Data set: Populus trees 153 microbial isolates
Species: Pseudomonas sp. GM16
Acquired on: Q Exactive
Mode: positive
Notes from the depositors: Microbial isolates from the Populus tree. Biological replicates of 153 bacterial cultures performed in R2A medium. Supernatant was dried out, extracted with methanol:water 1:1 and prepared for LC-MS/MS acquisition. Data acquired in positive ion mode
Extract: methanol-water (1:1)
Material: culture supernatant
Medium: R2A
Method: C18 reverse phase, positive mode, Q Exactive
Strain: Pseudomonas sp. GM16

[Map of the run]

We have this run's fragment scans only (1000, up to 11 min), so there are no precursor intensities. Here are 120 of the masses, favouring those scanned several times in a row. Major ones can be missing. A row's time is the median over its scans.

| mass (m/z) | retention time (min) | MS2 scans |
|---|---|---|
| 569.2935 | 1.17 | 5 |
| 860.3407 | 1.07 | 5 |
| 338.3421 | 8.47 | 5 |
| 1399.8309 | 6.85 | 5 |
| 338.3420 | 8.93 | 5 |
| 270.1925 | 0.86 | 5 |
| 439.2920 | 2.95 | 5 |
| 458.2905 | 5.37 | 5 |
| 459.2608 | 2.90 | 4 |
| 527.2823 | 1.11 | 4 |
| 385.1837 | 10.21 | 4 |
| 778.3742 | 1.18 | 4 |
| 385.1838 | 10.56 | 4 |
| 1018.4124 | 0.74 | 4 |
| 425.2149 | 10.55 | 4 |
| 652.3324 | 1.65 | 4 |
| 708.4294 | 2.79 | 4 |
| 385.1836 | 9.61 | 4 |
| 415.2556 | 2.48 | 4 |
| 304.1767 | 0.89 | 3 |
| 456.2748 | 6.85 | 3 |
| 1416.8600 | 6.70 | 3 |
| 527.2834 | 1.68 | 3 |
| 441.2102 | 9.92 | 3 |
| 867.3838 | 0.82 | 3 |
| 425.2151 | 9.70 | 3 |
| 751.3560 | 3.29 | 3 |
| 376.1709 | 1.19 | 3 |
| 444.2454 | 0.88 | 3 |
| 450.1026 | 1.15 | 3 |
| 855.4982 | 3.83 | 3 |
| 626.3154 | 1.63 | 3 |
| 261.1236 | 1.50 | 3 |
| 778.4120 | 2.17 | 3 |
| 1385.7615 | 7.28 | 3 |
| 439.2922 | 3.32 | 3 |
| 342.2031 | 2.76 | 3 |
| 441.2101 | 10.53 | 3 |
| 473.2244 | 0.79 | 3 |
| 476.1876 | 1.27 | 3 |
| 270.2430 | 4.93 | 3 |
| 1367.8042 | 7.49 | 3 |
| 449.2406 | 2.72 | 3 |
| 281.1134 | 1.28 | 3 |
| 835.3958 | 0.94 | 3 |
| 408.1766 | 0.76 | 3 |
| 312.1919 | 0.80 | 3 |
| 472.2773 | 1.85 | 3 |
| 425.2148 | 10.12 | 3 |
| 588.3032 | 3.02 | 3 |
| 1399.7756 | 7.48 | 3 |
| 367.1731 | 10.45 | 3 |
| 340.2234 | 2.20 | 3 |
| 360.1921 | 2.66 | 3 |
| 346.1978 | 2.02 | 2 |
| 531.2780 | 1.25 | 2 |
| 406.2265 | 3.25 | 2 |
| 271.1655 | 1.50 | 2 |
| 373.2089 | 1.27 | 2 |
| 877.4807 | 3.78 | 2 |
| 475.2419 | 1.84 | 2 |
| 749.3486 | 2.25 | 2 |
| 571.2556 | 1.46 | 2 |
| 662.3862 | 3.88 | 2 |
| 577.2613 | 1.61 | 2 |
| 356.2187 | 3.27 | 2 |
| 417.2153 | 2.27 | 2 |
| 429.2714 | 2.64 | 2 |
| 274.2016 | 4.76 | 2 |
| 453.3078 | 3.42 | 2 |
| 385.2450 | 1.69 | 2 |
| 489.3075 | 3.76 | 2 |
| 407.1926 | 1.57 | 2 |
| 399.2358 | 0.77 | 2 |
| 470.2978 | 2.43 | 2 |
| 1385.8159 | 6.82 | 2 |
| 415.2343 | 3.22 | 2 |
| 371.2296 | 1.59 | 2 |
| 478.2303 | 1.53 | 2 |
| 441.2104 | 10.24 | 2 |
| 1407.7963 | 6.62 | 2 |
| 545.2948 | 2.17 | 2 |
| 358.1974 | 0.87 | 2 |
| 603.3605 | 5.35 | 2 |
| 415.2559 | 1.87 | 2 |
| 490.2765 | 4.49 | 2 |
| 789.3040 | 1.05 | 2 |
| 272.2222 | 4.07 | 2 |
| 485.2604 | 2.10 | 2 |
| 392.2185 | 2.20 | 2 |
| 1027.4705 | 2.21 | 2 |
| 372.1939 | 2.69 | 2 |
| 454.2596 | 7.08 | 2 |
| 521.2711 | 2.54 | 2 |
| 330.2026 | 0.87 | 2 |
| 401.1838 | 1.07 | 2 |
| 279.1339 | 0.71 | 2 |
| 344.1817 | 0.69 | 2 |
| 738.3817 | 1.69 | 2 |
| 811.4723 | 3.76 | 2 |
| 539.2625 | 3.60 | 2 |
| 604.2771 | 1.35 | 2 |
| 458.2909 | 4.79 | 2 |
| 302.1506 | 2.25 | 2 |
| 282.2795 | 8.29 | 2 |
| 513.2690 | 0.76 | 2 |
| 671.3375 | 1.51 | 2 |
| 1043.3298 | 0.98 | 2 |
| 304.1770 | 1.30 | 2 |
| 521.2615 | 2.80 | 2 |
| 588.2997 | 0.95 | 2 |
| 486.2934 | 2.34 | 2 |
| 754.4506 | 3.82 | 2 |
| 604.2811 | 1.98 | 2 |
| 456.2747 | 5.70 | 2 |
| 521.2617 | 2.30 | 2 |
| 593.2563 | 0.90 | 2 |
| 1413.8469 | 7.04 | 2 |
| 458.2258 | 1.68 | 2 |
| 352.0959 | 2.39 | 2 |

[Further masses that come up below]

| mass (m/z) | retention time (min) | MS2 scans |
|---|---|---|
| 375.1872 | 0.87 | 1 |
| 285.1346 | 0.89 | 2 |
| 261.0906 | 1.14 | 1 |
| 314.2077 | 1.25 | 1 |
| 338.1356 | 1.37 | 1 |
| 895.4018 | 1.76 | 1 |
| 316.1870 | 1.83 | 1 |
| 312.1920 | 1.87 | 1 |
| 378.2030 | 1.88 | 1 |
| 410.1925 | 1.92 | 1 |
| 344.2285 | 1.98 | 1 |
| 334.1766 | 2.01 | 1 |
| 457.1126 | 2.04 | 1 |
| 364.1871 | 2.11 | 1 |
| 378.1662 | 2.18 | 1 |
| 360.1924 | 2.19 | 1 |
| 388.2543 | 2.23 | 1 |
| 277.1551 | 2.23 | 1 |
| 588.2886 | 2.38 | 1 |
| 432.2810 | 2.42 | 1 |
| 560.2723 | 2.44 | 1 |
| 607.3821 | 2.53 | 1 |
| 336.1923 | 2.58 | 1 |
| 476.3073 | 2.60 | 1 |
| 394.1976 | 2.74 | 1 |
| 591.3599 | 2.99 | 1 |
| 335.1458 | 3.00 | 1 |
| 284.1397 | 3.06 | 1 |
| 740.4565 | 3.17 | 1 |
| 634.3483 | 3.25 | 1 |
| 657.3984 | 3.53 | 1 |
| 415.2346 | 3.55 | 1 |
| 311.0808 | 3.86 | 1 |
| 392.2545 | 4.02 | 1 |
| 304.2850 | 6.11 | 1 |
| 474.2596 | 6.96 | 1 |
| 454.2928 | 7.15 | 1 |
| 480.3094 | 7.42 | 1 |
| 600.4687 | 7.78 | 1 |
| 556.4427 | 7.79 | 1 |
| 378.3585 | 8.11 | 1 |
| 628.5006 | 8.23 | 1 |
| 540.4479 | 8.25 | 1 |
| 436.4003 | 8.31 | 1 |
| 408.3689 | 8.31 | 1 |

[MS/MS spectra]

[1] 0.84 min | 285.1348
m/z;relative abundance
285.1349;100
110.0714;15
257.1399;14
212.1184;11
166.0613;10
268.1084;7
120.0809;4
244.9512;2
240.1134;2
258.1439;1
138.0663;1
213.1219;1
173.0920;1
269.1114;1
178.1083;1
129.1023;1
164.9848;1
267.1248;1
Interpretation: [M+H]+ of C15H16N4O2; a weak lead is CYCLO(-HIS-PHE), O=C1NC(Cc2cnc[nH]2)C(=O)NC1Cc1ccccc1 or something close to it. Estimated probability 0.65. Class: Carboxylic acids and derivatives.
Assigned peaks: 285.1349 C15H17N4O2+ precursor | 268.1084 C15H14N3O2+ | 257.1399 C14H17N4O+ | 240.1134 C14H14N3O+ | 212.1184 C13H14N3+ | 166.0613 C7H8N3O2+ | 138.0663 C6H8N3O+ | 120.0809 C8H10N+ | 110.0714 C5H8N3+

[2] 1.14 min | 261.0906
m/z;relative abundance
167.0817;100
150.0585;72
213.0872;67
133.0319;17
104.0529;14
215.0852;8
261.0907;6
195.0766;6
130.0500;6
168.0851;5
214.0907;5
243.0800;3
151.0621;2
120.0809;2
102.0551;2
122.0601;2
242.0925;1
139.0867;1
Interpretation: Putatively PyroGlu-Met (C10H16N2O4S, [M+H]+): CSCCC(NC(=O)C1CCC(=O)N1)C(=O)O. (Organic acids and derivatives / Carboxylic acids and derivatives).
Assigned peaks: 261.0907 C10H17N2O4S+ precursor | 243.0800 C10H15N2O3S+ | 215.0852 C9H15N2O2S+ | 213.0872 C9H13N2O4+ | 195.0766 C9H11N2O3+ | 167.0817 C8H11N2O2+ | 150.0585 C5H12NO2S+ | 139.0867 C7H11N2O+ | 133.0319 C5H9O2S+ | 130.0500 C5H8NO3+ | 122.0601 C7H8NO+ | 120.0809 C8H10N+ | 104.0529 C4H10NS+ | 102.0551 C4H8NO2+

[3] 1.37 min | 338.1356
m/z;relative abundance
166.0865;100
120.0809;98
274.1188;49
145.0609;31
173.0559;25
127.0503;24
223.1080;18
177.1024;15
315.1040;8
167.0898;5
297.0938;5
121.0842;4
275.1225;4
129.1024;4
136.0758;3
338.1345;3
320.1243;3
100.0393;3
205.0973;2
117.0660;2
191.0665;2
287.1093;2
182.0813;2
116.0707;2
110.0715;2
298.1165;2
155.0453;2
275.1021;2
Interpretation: [M+H]+ of C15H19N3O6; a weak lead is Asp-Gly-Phe, NC(CC(=O)O)C(=O)NCC(=O)NC(Cc1ccccc1)C(=O)O or something close to it. Estimated probability 0.64.
Assigned peaks: 338.1345 C15H20N3O6+ precursor | 274.1188 C14H16N3O3+ | 223.1080 C11H15N2O3+ | 177.1024 C10H13N2O+ | 173.0559 C6H9N2O4+ | 166.0865 C9H12NO2+ | 145.0609 C5H9N2O3+ | 127.0503 C5H7N2O2+ | 120.0809 C8H10N+

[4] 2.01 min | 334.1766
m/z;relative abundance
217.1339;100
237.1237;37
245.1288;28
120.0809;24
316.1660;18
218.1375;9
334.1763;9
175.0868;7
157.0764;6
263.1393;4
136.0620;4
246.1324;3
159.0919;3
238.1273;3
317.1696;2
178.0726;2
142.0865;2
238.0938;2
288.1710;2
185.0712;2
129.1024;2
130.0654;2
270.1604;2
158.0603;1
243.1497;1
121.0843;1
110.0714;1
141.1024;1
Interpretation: [M+H]+ of C17H23N3O4; a weak lead is Pro-Phe-Ala, CC(NC(=O)C(Cc1ccccc1)NC(=O)C1CCCN1)C(=O)O or something close to it. Estimated probability 0.52. Class: Polypeptides.
Possible structures for C17H23N3O4 [M+H]+ (probability): 0.42 Pro-Phe-Ala, CC(NC(=O)C(Cc1ccccc1)NC(=O)C1CCCN1)C(=O)O | 0.58 none of these
Assigned peaks: 334.1763 C17H24N3O4+ precursor | 316.1660 C17H22N3O3+ | 245.1288 C14H17N2O2+ | 237.1237 C12H17N2O3+ | 217.1339 C13H17N2O+ | 175.0868 C10H11N2O+ | 157.0764 C10H9N2+ | 120.0809 C8H10N+

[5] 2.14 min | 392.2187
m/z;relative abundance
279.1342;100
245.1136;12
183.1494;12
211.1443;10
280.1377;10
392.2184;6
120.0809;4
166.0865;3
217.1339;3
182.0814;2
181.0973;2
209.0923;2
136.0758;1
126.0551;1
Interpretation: [M+H]+ of C20H29N3O5; a weak lead is Ile-Pro-Tyr, CCC(C)C(N)C(=O)N1CCCC1C(=O)NC(Cc1ccc(O)cc1)C(=O)O or something close to it. Estimated probability 0.52. Class: Carboxylic acids and derivatives.
Possible structures for C20H29N3O5 [M+H]+ (probability): 0.16 Ile-Pro-Tyr, CCC(C)C(N)C(=O)N1CCCC1C(=O)NC(Cc1ccc(O)cc1)C(=O)O | 0.11 Leu-Pro-Tyr, CC(C)CC(N)C(=O)N1CCCC1C(=O)NC(Cc1ccc(O)cc1)C(=O)O | 0.73 none of these
Assigned peaks: 392.2184 C20H30N3O5+ precursor | 279.1342 C14H19N2O4+ | 245.1136 C10H17N2O5+ | 211.1443 C11H19N2O2+ | 183.1494 C10H19N2O+

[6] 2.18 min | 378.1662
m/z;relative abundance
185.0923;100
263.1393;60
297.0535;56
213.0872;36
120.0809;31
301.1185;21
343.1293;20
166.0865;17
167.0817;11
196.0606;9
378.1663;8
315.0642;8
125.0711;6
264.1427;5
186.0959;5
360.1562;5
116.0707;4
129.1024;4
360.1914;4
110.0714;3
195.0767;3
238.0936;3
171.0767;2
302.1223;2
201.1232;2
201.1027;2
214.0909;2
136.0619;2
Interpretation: [M+H]+ of C18H23N3O6; a weak lead is Asp-Pro-Phe, NC(CC(=O)O)C(=O)N1CCCC1C(=O)NC(Cc1ccccc1)C(=O)O or something close to it. Estimated probability 0.52. Class: Polypeptides.
Assigned peaks: 378.1663 C18H24N3O6+ precursor | 360.1562 C18H22N3O5+ | 343.1293 C18H19N2O5+ | 301.1185 C16H17N2O4+ | 263.1393 C14H19N2O3+ | 213.0872 C9H13N2O4+ | 196.0606 C9H10NO4+ | 185.0923 C8H13N2O3+ | 167.0817 C8H11N2O2+ | 166.0865 C9H12NO2+ | 125.0711 C6H9N2O+ | 120.0809 C8H10N+ | 116.0707 C5H10NO2+

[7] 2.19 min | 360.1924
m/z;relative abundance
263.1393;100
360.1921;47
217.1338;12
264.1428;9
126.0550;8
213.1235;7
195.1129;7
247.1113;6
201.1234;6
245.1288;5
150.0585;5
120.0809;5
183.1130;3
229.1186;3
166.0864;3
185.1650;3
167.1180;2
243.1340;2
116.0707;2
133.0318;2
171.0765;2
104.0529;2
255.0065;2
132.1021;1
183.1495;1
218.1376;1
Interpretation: [M+H]+ of C19H25N3O4; a weak lead is Pro-Pro-Phe, O=C(O)C(Cc1ccccc1)NC(=O)C1CCCN1C(=O)C1CCCN1 or something close to it. Estimated probability 0.54. Class: Polypeptides.
Assigned peaks: 360.1921 C19H26N3O4+ precursor | 263.1393 C14H19N2O3+ | 247.1113 C18H15O+ | 245.1288 C14H17N2O2+ | 217.1338 C13H17N2O+ | 213.1235 C10H17N2O3+ | 201.1234 C9H17N2O3+ | 195.1129 C10H15N2O2+ | 126.0550 C6H8NO2+ | 120.0809 C8H10N+

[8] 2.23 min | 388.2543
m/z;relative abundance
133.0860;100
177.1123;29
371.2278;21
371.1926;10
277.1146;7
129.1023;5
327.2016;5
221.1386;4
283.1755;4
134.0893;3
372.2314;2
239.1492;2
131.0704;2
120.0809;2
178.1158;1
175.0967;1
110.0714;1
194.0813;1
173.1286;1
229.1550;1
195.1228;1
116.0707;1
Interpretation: [M+NH4]+ of C16H34O9: Octaethylene glycol, OCCOCCOCCOCCOCCOCCOCCOCCO. Estimated probability 0.90. Class: Organooxygen compounds.
Possible structures for C16H34O9 [M+NH4]+ (probability): 0.90 Octaethylene glycol, OCCOCCOCCOCCOCCOCCOCCOCCO | 0.10 none of these
Assigned peaks: 371.2278 C16H35O9+ | 327.2016 C14H31O8+ | 177.1123 C8H17O4+ | 133.0860 C6H13O3+

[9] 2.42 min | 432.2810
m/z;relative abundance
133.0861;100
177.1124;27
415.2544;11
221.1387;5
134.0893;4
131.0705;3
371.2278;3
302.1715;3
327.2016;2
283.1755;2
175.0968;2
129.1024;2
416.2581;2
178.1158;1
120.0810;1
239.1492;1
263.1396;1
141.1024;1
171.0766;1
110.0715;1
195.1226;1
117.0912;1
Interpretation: [M+NH4]+ of C18H38O10: Nonaethylene glycol, OCCOCCOCCOCCOCCOCCOCCOCCOCCO. Estimated probability 0.92. Class: Organooxygen compounds.
Possible structures for C18H38O10 [M+NH4]+ (probability): 0.92 Nonaethylene glycol, OCCOCCOCCOCCOCCOCCOCCOCCOCCO | 0.08 none of these
Assigned peaks: 415.2544 C18H39O10+ | 221.1387 C10H21O5+ | 177.1124 C8H17O4+ | 133.0861 C6H13O3+

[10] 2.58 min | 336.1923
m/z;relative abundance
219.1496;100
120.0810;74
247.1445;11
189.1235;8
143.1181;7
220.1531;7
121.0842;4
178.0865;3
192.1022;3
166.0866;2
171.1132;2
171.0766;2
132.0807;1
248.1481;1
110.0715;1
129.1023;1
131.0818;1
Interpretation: [M+H]+ of C17H25N3O4; a weak lead is Phe-Val-Ala, CC(NC(=O)C(NC(=O)C(N)Cc1ccccc1)C(C)C)C(=O)O or something close to it. Estimated probability 0.51.
Possible structures for C17H25N3O4 [M+H]+ (probability): 0.38 Phe-Val-Ala, CC(NC(=O)C(NC(=O)C(N)Cc1ccccc1)C(C)C)C(=O)O | 0.62 none of these
Assigned peaks: 247.1445 C14H19N2O2+ | 219.1496 C13H19N2O+ | 189.1235 C8H17N2O3+ | 143.1181 C7H15N2O+ | 120.0810 C8H10N+

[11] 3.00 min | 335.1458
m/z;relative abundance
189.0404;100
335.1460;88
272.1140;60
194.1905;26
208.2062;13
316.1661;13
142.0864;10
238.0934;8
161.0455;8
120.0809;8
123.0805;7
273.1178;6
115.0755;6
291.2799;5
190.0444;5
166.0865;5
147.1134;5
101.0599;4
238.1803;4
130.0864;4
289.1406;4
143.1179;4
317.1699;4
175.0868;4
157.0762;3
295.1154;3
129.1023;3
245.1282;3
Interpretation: Tentatively Lipoyllysine, NC(CCCCNC(=O)CCCCC1CCSS1)C(=O)O (C14H26N2O3S2, [M+H]+). Estimated probability 0.70.
Possible structures for C14H26N2O3S2 [M+H]+ (probability): 0.70 Lipoyllysine, NC(CCCCNC(=O)CCCCC1CCSS1)C(=O)O | 0.30 none of these
Assigned peaks: 335.1460 C14H27N2O3S2+ precursor | 272.1140 C13H22NOS2+ | 238.1803 C14H24NO2+ | 238.0934 C9H20NO2S2+ | 194.1905 C13H24N+ | 189.0404 C8H13OS2+ | 166.0865 C9H12NO2+ | 161.0455 C7H13S2+ | 147.1134 C6H15N2O2+ | 142.0864 C7H12NO2+ | 130.0864 C6H12NO2+ | 123.0805 C8H11O+ | 120.0809 C8H10N+ | 115.0755 C6H11O2+ | 101.0599 C5H9O2+

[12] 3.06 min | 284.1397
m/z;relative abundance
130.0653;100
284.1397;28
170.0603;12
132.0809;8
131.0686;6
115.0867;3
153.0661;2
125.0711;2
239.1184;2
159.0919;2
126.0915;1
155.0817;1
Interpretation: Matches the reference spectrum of cyclo(L-Trp-L-Pro). Formula C16H17N3O2, ion [M+H]+, structure O=C1NC(Cc2c[nH]c3ccccc23)C(=O)N2CCCC12. Compound class: Organic acids and derivatives / Carboxylic acids and derivatives.
Assigned peaks: 284.1397 C16H18N3O2+ precursor | 239.1184 C15H15N2O+ | 170.0603 C11H8NO+ | 159.0919 C10H11N2+ tryptophan immonium | 155.0817 C7H11N2O2+ | 153.0661 C7H9N2O2+ | 132.0809 C9H10N+ | 130.0653 C9H8N+ indolylmethyl (quinolinium) | 125.0711 C6H9N2O+ | 115.0867 C5H11N2O+

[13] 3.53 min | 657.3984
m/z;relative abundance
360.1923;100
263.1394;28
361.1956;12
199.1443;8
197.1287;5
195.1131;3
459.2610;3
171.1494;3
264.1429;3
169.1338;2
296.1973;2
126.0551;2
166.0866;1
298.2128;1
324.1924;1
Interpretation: Likely CC(C)C(N)C(=O)NC(C(=O)NC(C(=O)N1CCCC1C(=O)N1CCCC1C(=O)NC(Cc1ccccc1)C(=O)O)C(C)C)C(C)C or a close isomer (C34H52N6O7, [M+H]+). Estimated probability 0.72. Class: Polypeptides.
Assigned peaks: 360.1923 C19H26N3O4+ | 263.1394 C14H19N2O3+ | 199.1443 C10H19N2O2+ | 197.1287 C10H17N2O2+

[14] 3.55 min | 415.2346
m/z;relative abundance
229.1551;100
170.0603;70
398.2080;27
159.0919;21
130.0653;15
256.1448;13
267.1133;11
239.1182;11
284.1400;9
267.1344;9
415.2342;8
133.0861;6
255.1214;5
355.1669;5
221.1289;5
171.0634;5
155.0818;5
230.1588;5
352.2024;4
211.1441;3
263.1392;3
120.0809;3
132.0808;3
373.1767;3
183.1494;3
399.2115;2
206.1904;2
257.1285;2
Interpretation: [M+H]+ of C22H30N4O4; a weak lead is CCC(C)C(NC(=O)C1CCCN1C(=O)C(N)Cc1c[nH]c2ccccc12)C(=O)O or something close to it. Estimated probability 0.51.
Possible structures for C22H30N4O4 [M+H]+ (probability): 0.10 CCC(C)C(NC(=O)C1CCCN1C(=O)C(N)Cc1c[nH]c2ccccc12)C(=O)O | 0.06 CC(C)CC(NC(=O)C1CCCN1C(=O)C(N)Cc1c[nH]c2ccccc12)C(=O)O | 0.84 none of these
Assigned peaks: 415.2342 C22H31N4O4+ precursor | 398.2080 C22H28N3O4+ | 355.1669 C20H23N2O4+ | 284.1400 C16H18N3O2+ | 267.1344 C13H19N2O4+ | 267.1133 C16H15N2O2+ | 256.1448 C15H18N3O+ | 239.1182 C15H15N2O+ | 229.1551 C11H21N2O3+ | 221.1289 C12H17N2O2+ | 170.0603 C11H8NO+ | 159.0919 C10H11N2+ | 155.0818 C7H11N2O2+ | 130.0653 C9H8N+

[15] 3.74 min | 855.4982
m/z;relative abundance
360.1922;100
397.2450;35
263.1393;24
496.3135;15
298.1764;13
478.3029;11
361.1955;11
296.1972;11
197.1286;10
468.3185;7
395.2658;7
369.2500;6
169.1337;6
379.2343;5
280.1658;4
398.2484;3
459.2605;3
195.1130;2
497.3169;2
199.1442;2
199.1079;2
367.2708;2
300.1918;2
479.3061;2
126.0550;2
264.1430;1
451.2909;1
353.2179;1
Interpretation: [M+H]+ of C43H66N8O10; a weak lead is CC(C)C(NC(=O)C(NC(=O)C1CCCN1C(=O)C(N)C(C)O)C(C)C)C(=O)NC(C(=O)N1CCCC1C(=O)N1CCCC1C(=O)NC(Cc1ccccc1)C(=O)O)C(C)C or something close to it. Estimated probability 0.63. Class: Polypeptides.
Assigned peaks: 298.1764 C14H24N3O4+ | 296.1972 C15H26N3O3+ | 263.1393 C14H19N2O3+ | 197.1286 C10H17N2O2+ | 169.1337 C9H17N2O+

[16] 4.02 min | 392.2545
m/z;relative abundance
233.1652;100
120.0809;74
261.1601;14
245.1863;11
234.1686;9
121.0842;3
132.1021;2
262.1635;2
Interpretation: [M+H]+ of C21H33N3O4; a weak lead is Phe-Leu-Leu, CC(C)CC(NC(=O)C(CC(C)C)NC(=O)C(N)Cc1ccccc1)C(=O)O or something close to it. Estimated probability 0.53. Class: Polypeptides.
Possible structures for C21H33N3O4 [M+H]+ (probability): 0.34 Phe-Leu-Leu, CC(C)CC(NC(=O)C(CC(C)C)NC(=O)C(N)Cc1ccccc1)C(=O)O | 0.14 Phe-Leu-Ile, CCC(C)C(NC(=O)C(CC(C)C)NC(=O)C(N)Cc1ccccc1)C(=O)O | 0.08 Phe-Ile-Leu, CCC(C)C(NC(=O)C(N)Cc1ccccc1)C(=O)NC(CC(C)C)C(=O)O | 0.05 Phe-Ile-Ile, CCC(C)C(NC(=O)C(NC(=O)C(N)Cc1ccccc1)C(C)CC)C(=O)O | 0.39 none of these
Assigned peaks: 261.1601 C15H21N2O2+ | 245.1863 C12H25N2O3+ | 233.1652 C14H21N2O+ | 120.0809 C8H10N+

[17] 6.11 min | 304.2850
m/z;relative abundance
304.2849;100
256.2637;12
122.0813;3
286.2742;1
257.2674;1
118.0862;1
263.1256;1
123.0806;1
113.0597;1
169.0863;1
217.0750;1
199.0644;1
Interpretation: [M+H]+ of C17H37NO3; a weak lead is N,N-bis(2-hydroxyethyl)tridecan-1-amine oxide, CCCCCCCCCCCCC[N+]([O-])(CCO)CCO or something close to it. Estimated probability 0.68. Class: Organonitrogen compounds.
Assigned peaks: 304.2849 C17H38NO3+ precursor | 286.2742 C17H36NO2+ | 256.2637 C16H34NO+ | 123.0806 C8H11O+ | 122.0813 C4H12NO3+ | 118.0862 C5H12NO2+ | 113.0597 C6H9O2+

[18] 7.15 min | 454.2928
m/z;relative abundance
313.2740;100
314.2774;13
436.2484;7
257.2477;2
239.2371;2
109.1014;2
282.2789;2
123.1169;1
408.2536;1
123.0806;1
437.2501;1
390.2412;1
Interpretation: [M+H]+ of LPE 16:0, C21H44NO7P (rule-based lipid annotation).
Assigned peaks: 313.2740 C19H37O3+

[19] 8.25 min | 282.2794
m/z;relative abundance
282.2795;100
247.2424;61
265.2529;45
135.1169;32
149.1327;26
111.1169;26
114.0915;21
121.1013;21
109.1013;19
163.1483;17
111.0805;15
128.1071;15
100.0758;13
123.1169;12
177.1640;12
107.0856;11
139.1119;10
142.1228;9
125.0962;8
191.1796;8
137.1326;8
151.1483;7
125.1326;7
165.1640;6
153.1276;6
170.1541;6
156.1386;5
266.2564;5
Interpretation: Tentatively the lipid FA 18:1 amide (C18H35NO, [M+H]+). Estimated probability 0.52.
Assigned peaks: 282.2795 C18H36NO+ precursor | 265.2529 C18H33O+ | 247.2424 C18H31+ | 170.1541 C10H20NO+ | 165.1640 C12H21+ | 156.1386 C9H18NO+ | 153.1276 C10H17O+ | 151.1483 C11H19+ | 149.1327 C11H17+ | 142.1228 C8H16NO+ | 139.1119 C9H15O+ | 137.1326 C10H17+ | 135.1169 C10H15+ | 128.1071 C7H14NO+ | 125.1326 C9H17+ | 125.0962 C8H13O+ | 123.1169 C9H15+ | 121.1013 C9H13+ | 114.0915 C6H12NO+ | 111.1169 C8H15+ | 111.0805 C7H11O+ | 109.1013 C8H13+ | 107.0856 C8H11+ | 100.0758 C5H10NO+

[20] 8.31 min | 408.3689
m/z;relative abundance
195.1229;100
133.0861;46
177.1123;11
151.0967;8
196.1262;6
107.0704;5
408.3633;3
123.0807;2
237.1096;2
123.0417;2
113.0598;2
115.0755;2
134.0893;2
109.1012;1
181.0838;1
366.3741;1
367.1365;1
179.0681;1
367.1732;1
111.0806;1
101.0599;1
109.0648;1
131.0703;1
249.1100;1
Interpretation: [M+NH4]+ of C22H46O5; a weak lead is 2-[2-[2-(2-tetradecoxyethoxy)ethoxy]ethoxy]ethanol, CCCCCCCCCCCCCCOCCOCCOCCOCCO or something close to it. Estimated probability 0.52. Class: Organooxygen compounds.
Possible structures for C22H46O5 [M+NH4]+ (probability): 0.45 2-[2-[2-(2-tetradecoxyethoxy)ethoxy]ethoxy]ethanol, CCCCCCCCCCCCCCOCCOCCOCCOCCO | 0.55 none of these
Assigned peaks: 195.1229 C8H19O5+ | 151.0967 C6H15O4+ | 107.0704 C4H11O3+

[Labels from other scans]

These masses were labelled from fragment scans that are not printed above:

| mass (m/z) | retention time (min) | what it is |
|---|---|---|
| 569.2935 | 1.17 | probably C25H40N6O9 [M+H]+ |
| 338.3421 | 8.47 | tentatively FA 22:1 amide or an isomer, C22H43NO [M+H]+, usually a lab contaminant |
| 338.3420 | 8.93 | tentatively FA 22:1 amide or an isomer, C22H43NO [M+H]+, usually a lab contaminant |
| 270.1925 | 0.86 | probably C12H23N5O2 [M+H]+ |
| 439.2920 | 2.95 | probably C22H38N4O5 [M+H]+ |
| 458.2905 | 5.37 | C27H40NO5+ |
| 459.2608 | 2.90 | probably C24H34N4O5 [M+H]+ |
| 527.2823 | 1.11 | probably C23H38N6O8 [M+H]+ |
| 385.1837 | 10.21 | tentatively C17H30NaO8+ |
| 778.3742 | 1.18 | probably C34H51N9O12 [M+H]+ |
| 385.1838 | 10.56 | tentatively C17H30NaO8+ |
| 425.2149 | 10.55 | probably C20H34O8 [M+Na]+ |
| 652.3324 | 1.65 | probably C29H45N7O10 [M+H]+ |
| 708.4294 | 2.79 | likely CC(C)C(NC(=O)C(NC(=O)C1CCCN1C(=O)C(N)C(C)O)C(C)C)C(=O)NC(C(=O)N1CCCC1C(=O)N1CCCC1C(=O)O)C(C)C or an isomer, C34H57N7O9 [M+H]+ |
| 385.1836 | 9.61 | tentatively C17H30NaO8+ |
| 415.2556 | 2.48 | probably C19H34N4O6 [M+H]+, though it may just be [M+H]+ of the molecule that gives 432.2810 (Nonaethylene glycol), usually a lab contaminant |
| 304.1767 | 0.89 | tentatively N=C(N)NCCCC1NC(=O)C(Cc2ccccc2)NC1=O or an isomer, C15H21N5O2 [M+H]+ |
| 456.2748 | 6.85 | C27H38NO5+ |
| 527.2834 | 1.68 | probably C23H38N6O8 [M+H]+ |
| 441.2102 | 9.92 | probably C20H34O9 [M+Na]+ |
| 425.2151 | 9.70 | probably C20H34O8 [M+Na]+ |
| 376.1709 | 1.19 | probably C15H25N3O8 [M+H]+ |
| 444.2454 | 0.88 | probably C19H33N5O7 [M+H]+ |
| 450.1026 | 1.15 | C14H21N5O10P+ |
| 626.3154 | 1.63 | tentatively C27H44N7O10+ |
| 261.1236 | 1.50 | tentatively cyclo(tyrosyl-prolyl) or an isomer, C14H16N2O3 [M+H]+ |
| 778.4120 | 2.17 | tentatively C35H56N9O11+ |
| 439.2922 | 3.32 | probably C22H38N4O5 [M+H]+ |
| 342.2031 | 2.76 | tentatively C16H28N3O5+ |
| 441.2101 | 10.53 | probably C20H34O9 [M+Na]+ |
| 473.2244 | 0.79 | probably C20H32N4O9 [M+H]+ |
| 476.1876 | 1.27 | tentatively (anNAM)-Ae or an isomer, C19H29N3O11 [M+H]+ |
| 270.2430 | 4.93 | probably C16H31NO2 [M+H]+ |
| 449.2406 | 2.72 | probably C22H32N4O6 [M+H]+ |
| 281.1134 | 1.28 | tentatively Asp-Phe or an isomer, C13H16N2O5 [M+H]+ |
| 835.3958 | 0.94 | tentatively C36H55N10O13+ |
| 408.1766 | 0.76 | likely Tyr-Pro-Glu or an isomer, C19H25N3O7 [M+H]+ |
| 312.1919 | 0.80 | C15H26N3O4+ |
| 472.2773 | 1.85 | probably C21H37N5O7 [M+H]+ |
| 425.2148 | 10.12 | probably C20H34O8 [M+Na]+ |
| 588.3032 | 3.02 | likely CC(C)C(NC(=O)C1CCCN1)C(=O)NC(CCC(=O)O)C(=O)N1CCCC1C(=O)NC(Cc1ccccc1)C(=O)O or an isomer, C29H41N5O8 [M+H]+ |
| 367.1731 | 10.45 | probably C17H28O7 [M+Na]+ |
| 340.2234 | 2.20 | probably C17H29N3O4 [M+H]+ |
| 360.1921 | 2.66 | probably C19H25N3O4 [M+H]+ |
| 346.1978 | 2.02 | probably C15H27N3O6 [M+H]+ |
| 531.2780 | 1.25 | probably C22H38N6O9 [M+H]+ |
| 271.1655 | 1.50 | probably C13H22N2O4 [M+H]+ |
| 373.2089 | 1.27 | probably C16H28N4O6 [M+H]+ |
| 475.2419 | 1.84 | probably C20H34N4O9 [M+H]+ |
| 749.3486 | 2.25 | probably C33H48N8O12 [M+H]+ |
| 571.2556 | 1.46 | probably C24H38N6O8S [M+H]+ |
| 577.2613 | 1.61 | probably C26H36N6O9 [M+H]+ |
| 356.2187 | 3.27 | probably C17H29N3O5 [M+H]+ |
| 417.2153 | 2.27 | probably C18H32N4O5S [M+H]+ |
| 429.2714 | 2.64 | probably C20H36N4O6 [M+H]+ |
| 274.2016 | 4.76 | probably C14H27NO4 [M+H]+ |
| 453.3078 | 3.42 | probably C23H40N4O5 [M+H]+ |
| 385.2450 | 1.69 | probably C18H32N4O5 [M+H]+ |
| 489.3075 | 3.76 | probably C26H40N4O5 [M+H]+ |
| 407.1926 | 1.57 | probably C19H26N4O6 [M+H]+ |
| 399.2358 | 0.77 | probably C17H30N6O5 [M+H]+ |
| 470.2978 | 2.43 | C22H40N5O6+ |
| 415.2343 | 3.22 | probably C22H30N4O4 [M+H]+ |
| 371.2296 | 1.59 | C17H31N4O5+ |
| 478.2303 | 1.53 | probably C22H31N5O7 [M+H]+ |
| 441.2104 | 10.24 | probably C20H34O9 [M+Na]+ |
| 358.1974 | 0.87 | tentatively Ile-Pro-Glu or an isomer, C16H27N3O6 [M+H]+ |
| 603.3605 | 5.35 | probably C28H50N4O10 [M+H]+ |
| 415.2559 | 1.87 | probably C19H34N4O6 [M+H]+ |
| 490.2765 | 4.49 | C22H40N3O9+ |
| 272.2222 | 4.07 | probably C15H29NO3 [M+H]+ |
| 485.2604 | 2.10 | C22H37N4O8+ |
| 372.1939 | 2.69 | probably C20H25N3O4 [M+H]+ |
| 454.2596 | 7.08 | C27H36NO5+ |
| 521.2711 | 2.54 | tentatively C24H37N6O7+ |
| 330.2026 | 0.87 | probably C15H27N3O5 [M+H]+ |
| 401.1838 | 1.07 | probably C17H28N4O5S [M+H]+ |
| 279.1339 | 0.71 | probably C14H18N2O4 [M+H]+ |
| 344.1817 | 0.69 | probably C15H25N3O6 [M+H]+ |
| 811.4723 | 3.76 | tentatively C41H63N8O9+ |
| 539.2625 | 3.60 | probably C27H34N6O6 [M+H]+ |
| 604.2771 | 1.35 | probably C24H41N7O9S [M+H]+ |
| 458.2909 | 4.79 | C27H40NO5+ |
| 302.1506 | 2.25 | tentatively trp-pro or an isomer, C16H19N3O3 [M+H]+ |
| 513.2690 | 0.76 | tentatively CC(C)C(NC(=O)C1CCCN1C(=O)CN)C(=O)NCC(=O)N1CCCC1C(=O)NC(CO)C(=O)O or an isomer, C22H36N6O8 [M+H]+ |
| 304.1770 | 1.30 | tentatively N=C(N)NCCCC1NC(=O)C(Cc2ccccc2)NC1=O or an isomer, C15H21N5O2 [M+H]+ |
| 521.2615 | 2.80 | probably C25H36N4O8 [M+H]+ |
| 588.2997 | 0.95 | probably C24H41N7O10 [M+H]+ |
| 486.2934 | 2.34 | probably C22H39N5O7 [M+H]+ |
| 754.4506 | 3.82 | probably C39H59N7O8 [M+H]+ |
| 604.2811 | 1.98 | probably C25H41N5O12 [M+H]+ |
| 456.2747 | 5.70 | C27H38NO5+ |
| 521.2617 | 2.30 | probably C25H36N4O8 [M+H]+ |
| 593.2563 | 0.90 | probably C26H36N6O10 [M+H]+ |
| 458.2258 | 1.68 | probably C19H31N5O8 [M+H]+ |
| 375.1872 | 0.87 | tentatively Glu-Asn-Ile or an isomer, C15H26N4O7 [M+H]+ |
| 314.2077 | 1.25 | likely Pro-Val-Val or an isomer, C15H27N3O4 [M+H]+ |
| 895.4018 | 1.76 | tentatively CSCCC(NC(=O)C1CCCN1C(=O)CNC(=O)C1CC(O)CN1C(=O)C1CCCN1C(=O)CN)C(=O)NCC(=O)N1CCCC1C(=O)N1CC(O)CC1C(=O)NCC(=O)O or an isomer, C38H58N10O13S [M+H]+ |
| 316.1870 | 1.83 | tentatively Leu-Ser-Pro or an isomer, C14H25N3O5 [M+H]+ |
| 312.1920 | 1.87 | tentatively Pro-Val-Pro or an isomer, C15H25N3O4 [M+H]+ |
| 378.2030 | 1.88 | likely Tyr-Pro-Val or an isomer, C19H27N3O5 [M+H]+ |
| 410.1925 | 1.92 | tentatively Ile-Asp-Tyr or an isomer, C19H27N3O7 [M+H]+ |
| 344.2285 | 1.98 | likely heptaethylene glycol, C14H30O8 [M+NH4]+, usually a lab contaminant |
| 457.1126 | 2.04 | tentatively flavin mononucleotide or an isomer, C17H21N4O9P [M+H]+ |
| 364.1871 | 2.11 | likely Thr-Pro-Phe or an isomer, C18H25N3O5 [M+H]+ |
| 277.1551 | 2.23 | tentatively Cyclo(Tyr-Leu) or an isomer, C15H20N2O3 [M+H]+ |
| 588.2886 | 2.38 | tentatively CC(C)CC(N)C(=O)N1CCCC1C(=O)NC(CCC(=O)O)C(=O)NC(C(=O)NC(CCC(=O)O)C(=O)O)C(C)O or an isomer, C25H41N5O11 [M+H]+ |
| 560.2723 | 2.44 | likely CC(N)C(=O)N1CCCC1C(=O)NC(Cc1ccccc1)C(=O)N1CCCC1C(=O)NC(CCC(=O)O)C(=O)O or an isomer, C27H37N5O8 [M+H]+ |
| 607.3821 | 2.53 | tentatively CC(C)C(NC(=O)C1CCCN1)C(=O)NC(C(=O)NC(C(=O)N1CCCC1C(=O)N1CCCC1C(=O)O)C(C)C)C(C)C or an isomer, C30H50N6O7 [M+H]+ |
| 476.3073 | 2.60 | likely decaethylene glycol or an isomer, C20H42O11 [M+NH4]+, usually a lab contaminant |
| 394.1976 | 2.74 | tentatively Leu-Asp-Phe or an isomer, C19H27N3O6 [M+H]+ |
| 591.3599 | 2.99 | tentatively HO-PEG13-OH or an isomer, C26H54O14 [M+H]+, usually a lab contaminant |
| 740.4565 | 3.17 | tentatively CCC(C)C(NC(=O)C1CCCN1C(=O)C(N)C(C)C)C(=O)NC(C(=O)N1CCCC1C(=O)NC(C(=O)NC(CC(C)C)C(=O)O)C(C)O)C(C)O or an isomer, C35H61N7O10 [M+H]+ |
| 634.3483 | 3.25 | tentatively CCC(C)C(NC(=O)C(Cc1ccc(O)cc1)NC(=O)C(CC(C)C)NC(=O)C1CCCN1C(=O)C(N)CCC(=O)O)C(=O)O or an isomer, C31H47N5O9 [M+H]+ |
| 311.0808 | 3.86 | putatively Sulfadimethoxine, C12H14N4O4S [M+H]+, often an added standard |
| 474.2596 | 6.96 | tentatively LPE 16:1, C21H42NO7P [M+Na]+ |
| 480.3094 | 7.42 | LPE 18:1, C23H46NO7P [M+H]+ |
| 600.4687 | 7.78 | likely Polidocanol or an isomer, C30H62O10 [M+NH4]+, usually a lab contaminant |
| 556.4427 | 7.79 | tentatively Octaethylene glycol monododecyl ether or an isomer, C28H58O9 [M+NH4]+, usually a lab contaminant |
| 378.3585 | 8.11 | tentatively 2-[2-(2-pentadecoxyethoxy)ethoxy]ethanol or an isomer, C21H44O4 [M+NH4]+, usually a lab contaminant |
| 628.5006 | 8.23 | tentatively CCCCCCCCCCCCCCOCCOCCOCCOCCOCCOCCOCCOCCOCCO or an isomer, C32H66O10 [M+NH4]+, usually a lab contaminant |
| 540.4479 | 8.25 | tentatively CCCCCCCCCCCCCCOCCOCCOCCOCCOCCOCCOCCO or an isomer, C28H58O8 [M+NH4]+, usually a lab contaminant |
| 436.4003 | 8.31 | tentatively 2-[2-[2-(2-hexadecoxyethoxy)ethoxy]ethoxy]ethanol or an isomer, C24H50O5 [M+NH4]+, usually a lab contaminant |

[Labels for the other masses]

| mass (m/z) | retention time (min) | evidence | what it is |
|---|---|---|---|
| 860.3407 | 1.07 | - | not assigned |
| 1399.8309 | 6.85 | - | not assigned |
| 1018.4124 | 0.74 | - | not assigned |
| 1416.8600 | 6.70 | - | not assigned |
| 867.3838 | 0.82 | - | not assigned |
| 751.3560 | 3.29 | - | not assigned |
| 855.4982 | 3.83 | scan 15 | tentatively CC(C)C(NC(=O)C(NC(=O)C1CCCN1C(=O)C(N)C(C)O)C(C)C)C(=O)NC(C(=O)N1CCCC1C(=O)N1CCCC1C(=O)NC(Cc1ccccc1)C(=O)O)C(C)C or an isomer, C43H66N8O10 [M+H]+ |
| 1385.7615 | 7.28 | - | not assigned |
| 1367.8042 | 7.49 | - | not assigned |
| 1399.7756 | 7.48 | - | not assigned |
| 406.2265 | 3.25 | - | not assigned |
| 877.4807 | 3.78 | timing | probably [M+Na]+ of the molecule that gives 855.4982 (C43H66N8O10) |
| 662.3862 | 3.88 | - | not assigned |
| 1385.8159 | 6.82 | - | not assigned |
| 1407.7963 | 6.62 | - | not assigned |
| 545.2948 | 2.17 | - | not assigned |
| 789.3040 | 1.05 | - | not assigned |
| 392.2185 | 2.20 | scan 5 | tentatively Ile-Pro-Tyr or an isomer, C20H29N3O5 [M+H]+ |
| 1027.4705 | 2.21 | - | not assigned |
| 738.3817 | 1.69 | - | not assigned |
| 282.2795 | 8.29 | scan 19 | tentatively FA 18:1 amide, C18H35NO [M+H]+, usually a lab contaminant |
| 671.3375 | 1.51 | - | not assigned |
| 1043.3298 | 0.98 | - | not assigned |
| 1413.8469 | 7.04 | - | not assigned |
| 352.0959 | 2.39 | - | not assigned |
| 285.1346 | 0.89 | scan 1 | tentatively CYCLO(-HIS-PHE) or an isomer, C15H16N4O2 [M+H]+ |
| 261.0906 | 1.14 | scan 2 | putatively PyroGlu-Met, C10H16N2O4S [M+H]+ |
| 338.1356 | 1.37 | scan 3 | tentatively Asp-Gly-Phe or an isomer, C15H19N3O6 [M+H]+ |
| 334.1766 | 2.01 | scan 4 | tentatively Pro-Phe-Ala or an isomer, C17H23N3O4 [M+H]+ |
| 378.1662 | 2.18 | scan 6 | tentatively Asp-Pro-Phe or an isomer, C18H23N3O6 [M+H]+ |
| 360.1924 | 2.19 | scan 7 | tentatively Pro-Pro-Phe or an isomer, C19H25N3O4 [M+H]+ |
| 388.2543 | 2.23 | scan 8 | Octaethylene glycol, C16H34O9 [M+NH4]+, usually a lab contaminant |
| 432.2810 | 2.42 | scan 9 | Nonaethylene glycol, C18H38O10 [M+NH4]+, usually a lab contaminant |
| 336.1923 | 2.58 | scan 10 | tentatively Phe-Val-Ala or an isomer, C17H25N3O4 [M+H]+ |
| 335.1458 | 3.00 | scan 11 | tentatively Lipoyllysine, C14H26N2O3S2 [M+H]+ |
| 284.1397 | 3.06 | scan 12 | putatively cyclo(L-Trp-L-Pro), C16H17N3O2 [M+H]+ |
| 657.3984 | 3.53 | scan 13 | likely CC(C)C(N)C(=O)NC(C(=O)NC(C(=O)N1CCCC1C(=O)N1CCCC1C(=O)NC(Cc1ccccc1)C(=O)O)C(C)C)C(C)C or an isomer, C34H52N6O7 [M+H]+ |
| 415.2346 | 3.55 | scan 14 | tentatively CCC(C)C(NC(=O)C1CCCN1C(=O)C(N)Cc1c[nH]c2ccccc12)C(=O)O or an isomer, C22H30N4O4 [M+H]+ |
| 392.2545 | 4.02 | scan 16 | tentatively Phe-Leu-Leu or an isomer, C21H33N3O4 [M+H]+ |
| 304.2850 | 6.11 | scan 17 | tentatively N,N-bis(2-hydroxyethyl)tridecan-1-amine oxide or an isomer, C17H37NO3 [M+H]+, usually a lab contaminant |
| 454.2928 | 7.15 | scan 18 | LPE 16:0, C21H44NO7P [M+H]+ |
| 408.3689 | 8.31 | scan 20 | tentatively 2-[2-[2-(2-tetradecoxyethoxy)ethoxy]ethoxy]ethanol or an isomer, C22H46O5 [M+NH4]+, usually a lab contaminant |

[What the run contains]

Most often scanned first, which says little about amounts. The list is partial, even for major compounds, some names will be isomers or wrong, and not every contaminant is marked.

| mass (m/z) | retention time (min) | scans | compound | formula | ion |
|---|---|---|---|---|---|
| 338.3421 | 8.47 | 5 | tentatively FA 22:1 amide or an isomer, usually a lab contaminant | C22H43NO | [M+H]+ |
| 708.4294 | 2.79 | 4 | likely CC(C)C(NC(=O)C(NC(=O)C1CCCN1C(=O)C(N)C(C)O)C(C)C)C(=O)NC(C(=O)N1CCCC1C(=O)N1CCCC1C(=O)O)C(C)C or an isomer | C34H57N7O9 | [M+H]+ |
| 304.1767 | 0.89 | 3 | tentatively N=C(N)NCCCC1NC(=O)C(Cc2ccccc2)NC1=O or an isomer | C15H21N5O2 | [M+H]+ |
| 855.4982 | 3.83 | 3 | tentatively CC(C)C(NC(=O)C(NC(=O)C1CCCN1C(=O)C(N)C(C)O)C(C)C)C(=O)NC(C(=O)N1CCCC1C(=O)N1CCCC1C(=O)NC(Cc1ccccc1)C(=O)O)C(C)C or an isomer | C43H66N8O10 | [M+H]+ |
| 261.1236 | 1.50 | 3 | tentatively cyclo(tyrosyl-prolyl) or an isomer | C14H16N2O3 | [M+H]+ |
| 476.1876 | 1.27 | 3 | tentatively (anNAM)-Ae or an isomer | C19H29N3O11 | [M+H]+ |
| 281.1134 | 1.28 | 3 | tentatively Asp-Phe or an isomer | C13H16N2O5 | [M+H]+ |
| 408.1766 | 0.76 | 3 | likely Tyr-Pro-Glu or an isomer | C19H25N3O7 | [M+H]+ |
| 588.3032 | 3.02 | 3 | likely CC(C)C(NC(=O)C1CCCN1)C(=O)NC(CCC(=O)O)C(=O)N1CCCC1C(=O)NC(Cc1ccccc1)C(=O)O or an isomer | C29H41N5O8 | [M+H]+ |
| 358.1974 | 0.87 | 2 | tentatively Ile-Pro-Glu or an isomer | C16H27N3O6 | [M+H]+ |
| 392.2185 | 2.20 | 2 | tentatively Ile-Pro-Tyr or an isomer | C20H29N3O5 | [M+H]+ |
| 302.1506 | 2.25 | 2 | tentatively trp-pro or an isomer | C16H19N3O3 | [M+H]+ |
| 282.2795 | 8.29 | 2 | tentatively FA 18:1 amide, usually a lab contaminant | C18H35NO | [M+H]+ |
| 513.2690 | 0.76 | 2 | tentatively CC(C)C(NC(=O)C1CCCN1C(=O)CN)C(=O)NCC(=O)N1CCCC1C(=O)NC(CO)C(=O)O or an isomer | C22H36N6O8 | [M+H]+ |
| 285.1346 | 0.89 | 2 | tentatively CYCLO(-HIS-PHE) or an isomer | C15H16N4O2 | [M+H]+ |
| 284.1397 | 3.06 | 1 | putatively cyclo(L-Trp-L-Pro) | C16H17N3O2 | [M+H]+ |
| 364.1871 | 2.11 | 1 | likely Thr-Pro-Phe or an isomer | C18H25N3O5 | [M+H]+ |
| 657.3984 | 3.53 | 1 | likely CC(C)C(N)C(=O)NC(C(=O)NC(C(=O)N1CCCC1C(=O)N1CCCC1C(=O)NC(Cc1ccccc1)C(=O)O)C(C)C)C(C)C or an isomer | C34H52N6O7 | [M+H]+ |
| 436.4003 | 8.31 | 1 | tentatively 2-[2-[2-(2-hexadecoxyethoxy)ethoxy]ethoxy]ethanol or an isomer, usually a lab contaminant | C24H50O5 | [M+NH4]+ |
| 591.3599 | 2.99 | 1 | tentatively HO-PEG13-OH or an isomer, usually a lab contaminant | C26H54O14 | [M+H]+ |
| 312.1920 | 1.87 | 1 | tentatively Pro-Val-Pro or an isomer | C15H25N3O4 | [M+H]+ |
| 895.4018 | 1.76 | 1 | tentatively CSCCC(NC(=O)C1CCCN1C(=O)CNC(=O)C1CC(O)CN1C(=O)C1CCCN1C(=O)CN)C(=O)NCC(=O)N1CCCC1C(=O)N1CC(O)CC1C(=O)NCC(=O)O or an isomer | C38H58N10O13S | [M+H]+ |
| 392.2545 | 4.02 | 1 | tentatively Phe-Leu-Leu or an isomer | C21H33N3O4 | [M+H]+ |
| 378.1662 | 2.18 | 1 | tentatively Asp-Pro-Phe or an isomer | C18H23N3O6 | [M+H]+ |
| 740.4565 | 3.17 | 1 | tentatively CCC(C)C(NC(=O)C1CCCN1C(=O)C(N)C(C)C)C(=O)NC(C(=O)N1CCCC1C(=O)NC(C(=O)NC(CC(C)C)C(=O)O)C(C)O)C(C)O or an isomer | C35H61N7O10 | [M+H]+ |
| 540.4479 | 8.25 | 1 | tentatively CCCCCCCCCCCCCCOCCOCCOCCOCCOCCOCCOCCO or an isomer, usually a lab contaminant | C28H58O8 | [M+NH4]+ |
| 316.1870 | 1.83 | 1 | tentatively Leu-Ser-Pro or an isomer | C14H25N3O5 | [M+H]+ |
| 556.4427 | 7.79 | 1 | tentatively Octaethylene glycol monododecyl ether or an isomer, usually a lab contaminant | C28H58O9 | [M+NH4]+ |
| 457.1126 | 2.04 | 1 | tentatively flavin mononucleotide or an isomer | C17H21N4O9P | [M+H]+ |
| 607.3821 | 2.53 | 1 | tentatively CC(C)C(NC(=O)C1CCCN1)C(=O)NC(C(=O)NC(C(=O)N1CCCC1C(=O)N1CCCC1C(=O)O)C(C)C)C(C)C or an isomer | C30H50N6O7 | [M+H]+ |
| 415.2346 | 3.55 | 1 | tentatively CCC(C)C(NC(=O)C1CCCN1C(=O)C(N)Cc1c[nH]c2ccccc12)C(=O)O or an isomer | C22H30N4O4 | [M+H]+ |
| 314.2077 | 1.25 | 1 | likely Pro-Val-Val or an isomer | C15H27N3O4 | [M+H]+ |
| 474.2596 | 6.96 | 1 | tentatively LPE 16:1 | C21H42NO7P | [M+Na]+ |
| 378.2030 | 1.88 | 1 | likely Tyr-Pro-Val or an isomer | C19H27N3O5 | [M+H]+ |
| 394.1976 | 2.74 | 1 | tentatively Leu-Asp-Phe or an isomer | C19H27N3O6 | [M+H]+ |
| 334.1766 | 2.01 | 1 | tentatively Pro-Phe-Ala or an isomer | C17H23N3O4 | [M+H]+ |
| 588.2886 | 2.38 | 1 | tentatively CC(C)CC(N)C(=O)N1CCCC1C(=O)NC(CCC(=O)O)C(=O)NC(C(=O)NC(CCC(=O)O)C(=O)O)C(C)O or an isomer | C25H41N5O11 | [M+H]+ |
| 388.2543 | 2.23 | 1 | Octaethylene glycol, usually a lab contaminant | C16H34O9 | [M+NH4]+ |
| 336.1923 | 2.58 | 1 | tentatively Phe-Val-Ala or an isomer | C17H25N3O4 | [M+H]+ |
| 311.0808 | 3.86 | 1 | putatively Sulfadimethoxine, often an added standard | C12H14N4O4S | [M+H]+ |
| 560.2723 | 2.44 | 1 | likely CC(N)C(=O)N1CCCC1C(=O)NC(Cc1ccccc1)C(=O)N1CCCC1C(=O)NC(CCC(=O)O)C(=O)O or an isomer | C27H37N5O8 | [M+H]+ |
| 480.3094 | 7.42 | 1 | LPE 18:1 | C23H46NO7P | [M+H]+ |
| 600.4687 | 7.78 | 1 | likely Polidocanol or an isomer, usually a lab contaminant | C30H62O10 | [M+NH4]+ |
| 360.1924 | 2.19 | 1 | tentatively Pro-Pro-Phe or an isomer | C19H25N3O4 | [M+H]+ |
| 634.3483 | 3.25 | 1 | tentatively CCC(C)C(NC(=O)C(Cc1ccc(O)cc1)NC(=O)C(CC(C)C)NC(=O)C1CCCN1C(=O)C(N)CCC(=O)O)C(=O)O or an isomer | C31H47N5O9 | [M+H]+ |
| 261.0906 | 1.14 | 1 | putatively PyroGlu-Met | C10H16N2O4S | [M+H]+ |
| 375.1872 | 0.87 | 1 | tentatively Glu-Asn-Ile or an isomer | C15H26N4O7 | [M+H]+ |
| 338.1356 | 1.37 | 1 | tentatively Asp-Gly-Phe or an isomer | C15H19N3O6 | [M+H]+ |
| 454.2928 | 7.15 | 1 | LPE 16:0 | C21H44NO7P | [M+H]+ |
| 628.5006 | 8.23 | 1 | tentatively CCCCCCCCCCCCCCOCCOCCOCCOCCOCCOCCOCCOCCOCCO or an isomer, usually a lab contaminant | C32H66O10 | [M+NH4]+ |
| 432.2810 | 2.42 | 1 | Nonaethylene glycol, usually a lab contaminant | C18H38O10 | [M+NH4]+ |
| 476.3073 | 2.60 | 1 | likely decaethylene glycol or an isomer, usually a lab contaminant | C20H42O11 | [M+NH4]+ |
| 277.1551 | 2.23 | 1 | tentatively Cyclo(Tyr-Leu) or an isomer | C15H20N2O3 | [M+H]+ |
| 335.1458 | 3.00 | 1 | tentatively Lipoyllysine | C14H26N2O3S2 | [M+H]+ |
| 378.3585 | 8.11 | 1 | tentatively 2-[2-(2-pentadecoxyethoxy)ethoxy]ethanol or an isomer, usually a lab contaminant | C21H44O4 | [M+NH4]+ |
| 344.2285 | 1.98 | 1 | likely heptaethylene glycol, usually a lab contaminant | C14H30O8 | [M+NH4]+ |
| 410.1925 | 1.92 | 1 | tentatively Ile-Asp-Tyr or an isomer | C19H27N3O7 | [M+H]+ |
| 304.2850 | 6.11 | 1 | tentatively N,N-bis(2-hydroxyethyl)tridecan-1-amine oxide or an isomer, usually a lab contaminant | C17H37NO3 | [M+H]+ |
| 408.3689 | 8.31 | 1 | tentatively 2-[2-[2-(2-tetradecoxyethoxy)ethoxy]ethoxy]ethanol or an isomer, usually a lab contaminant | C22H46O5 | [M+NH4]+ |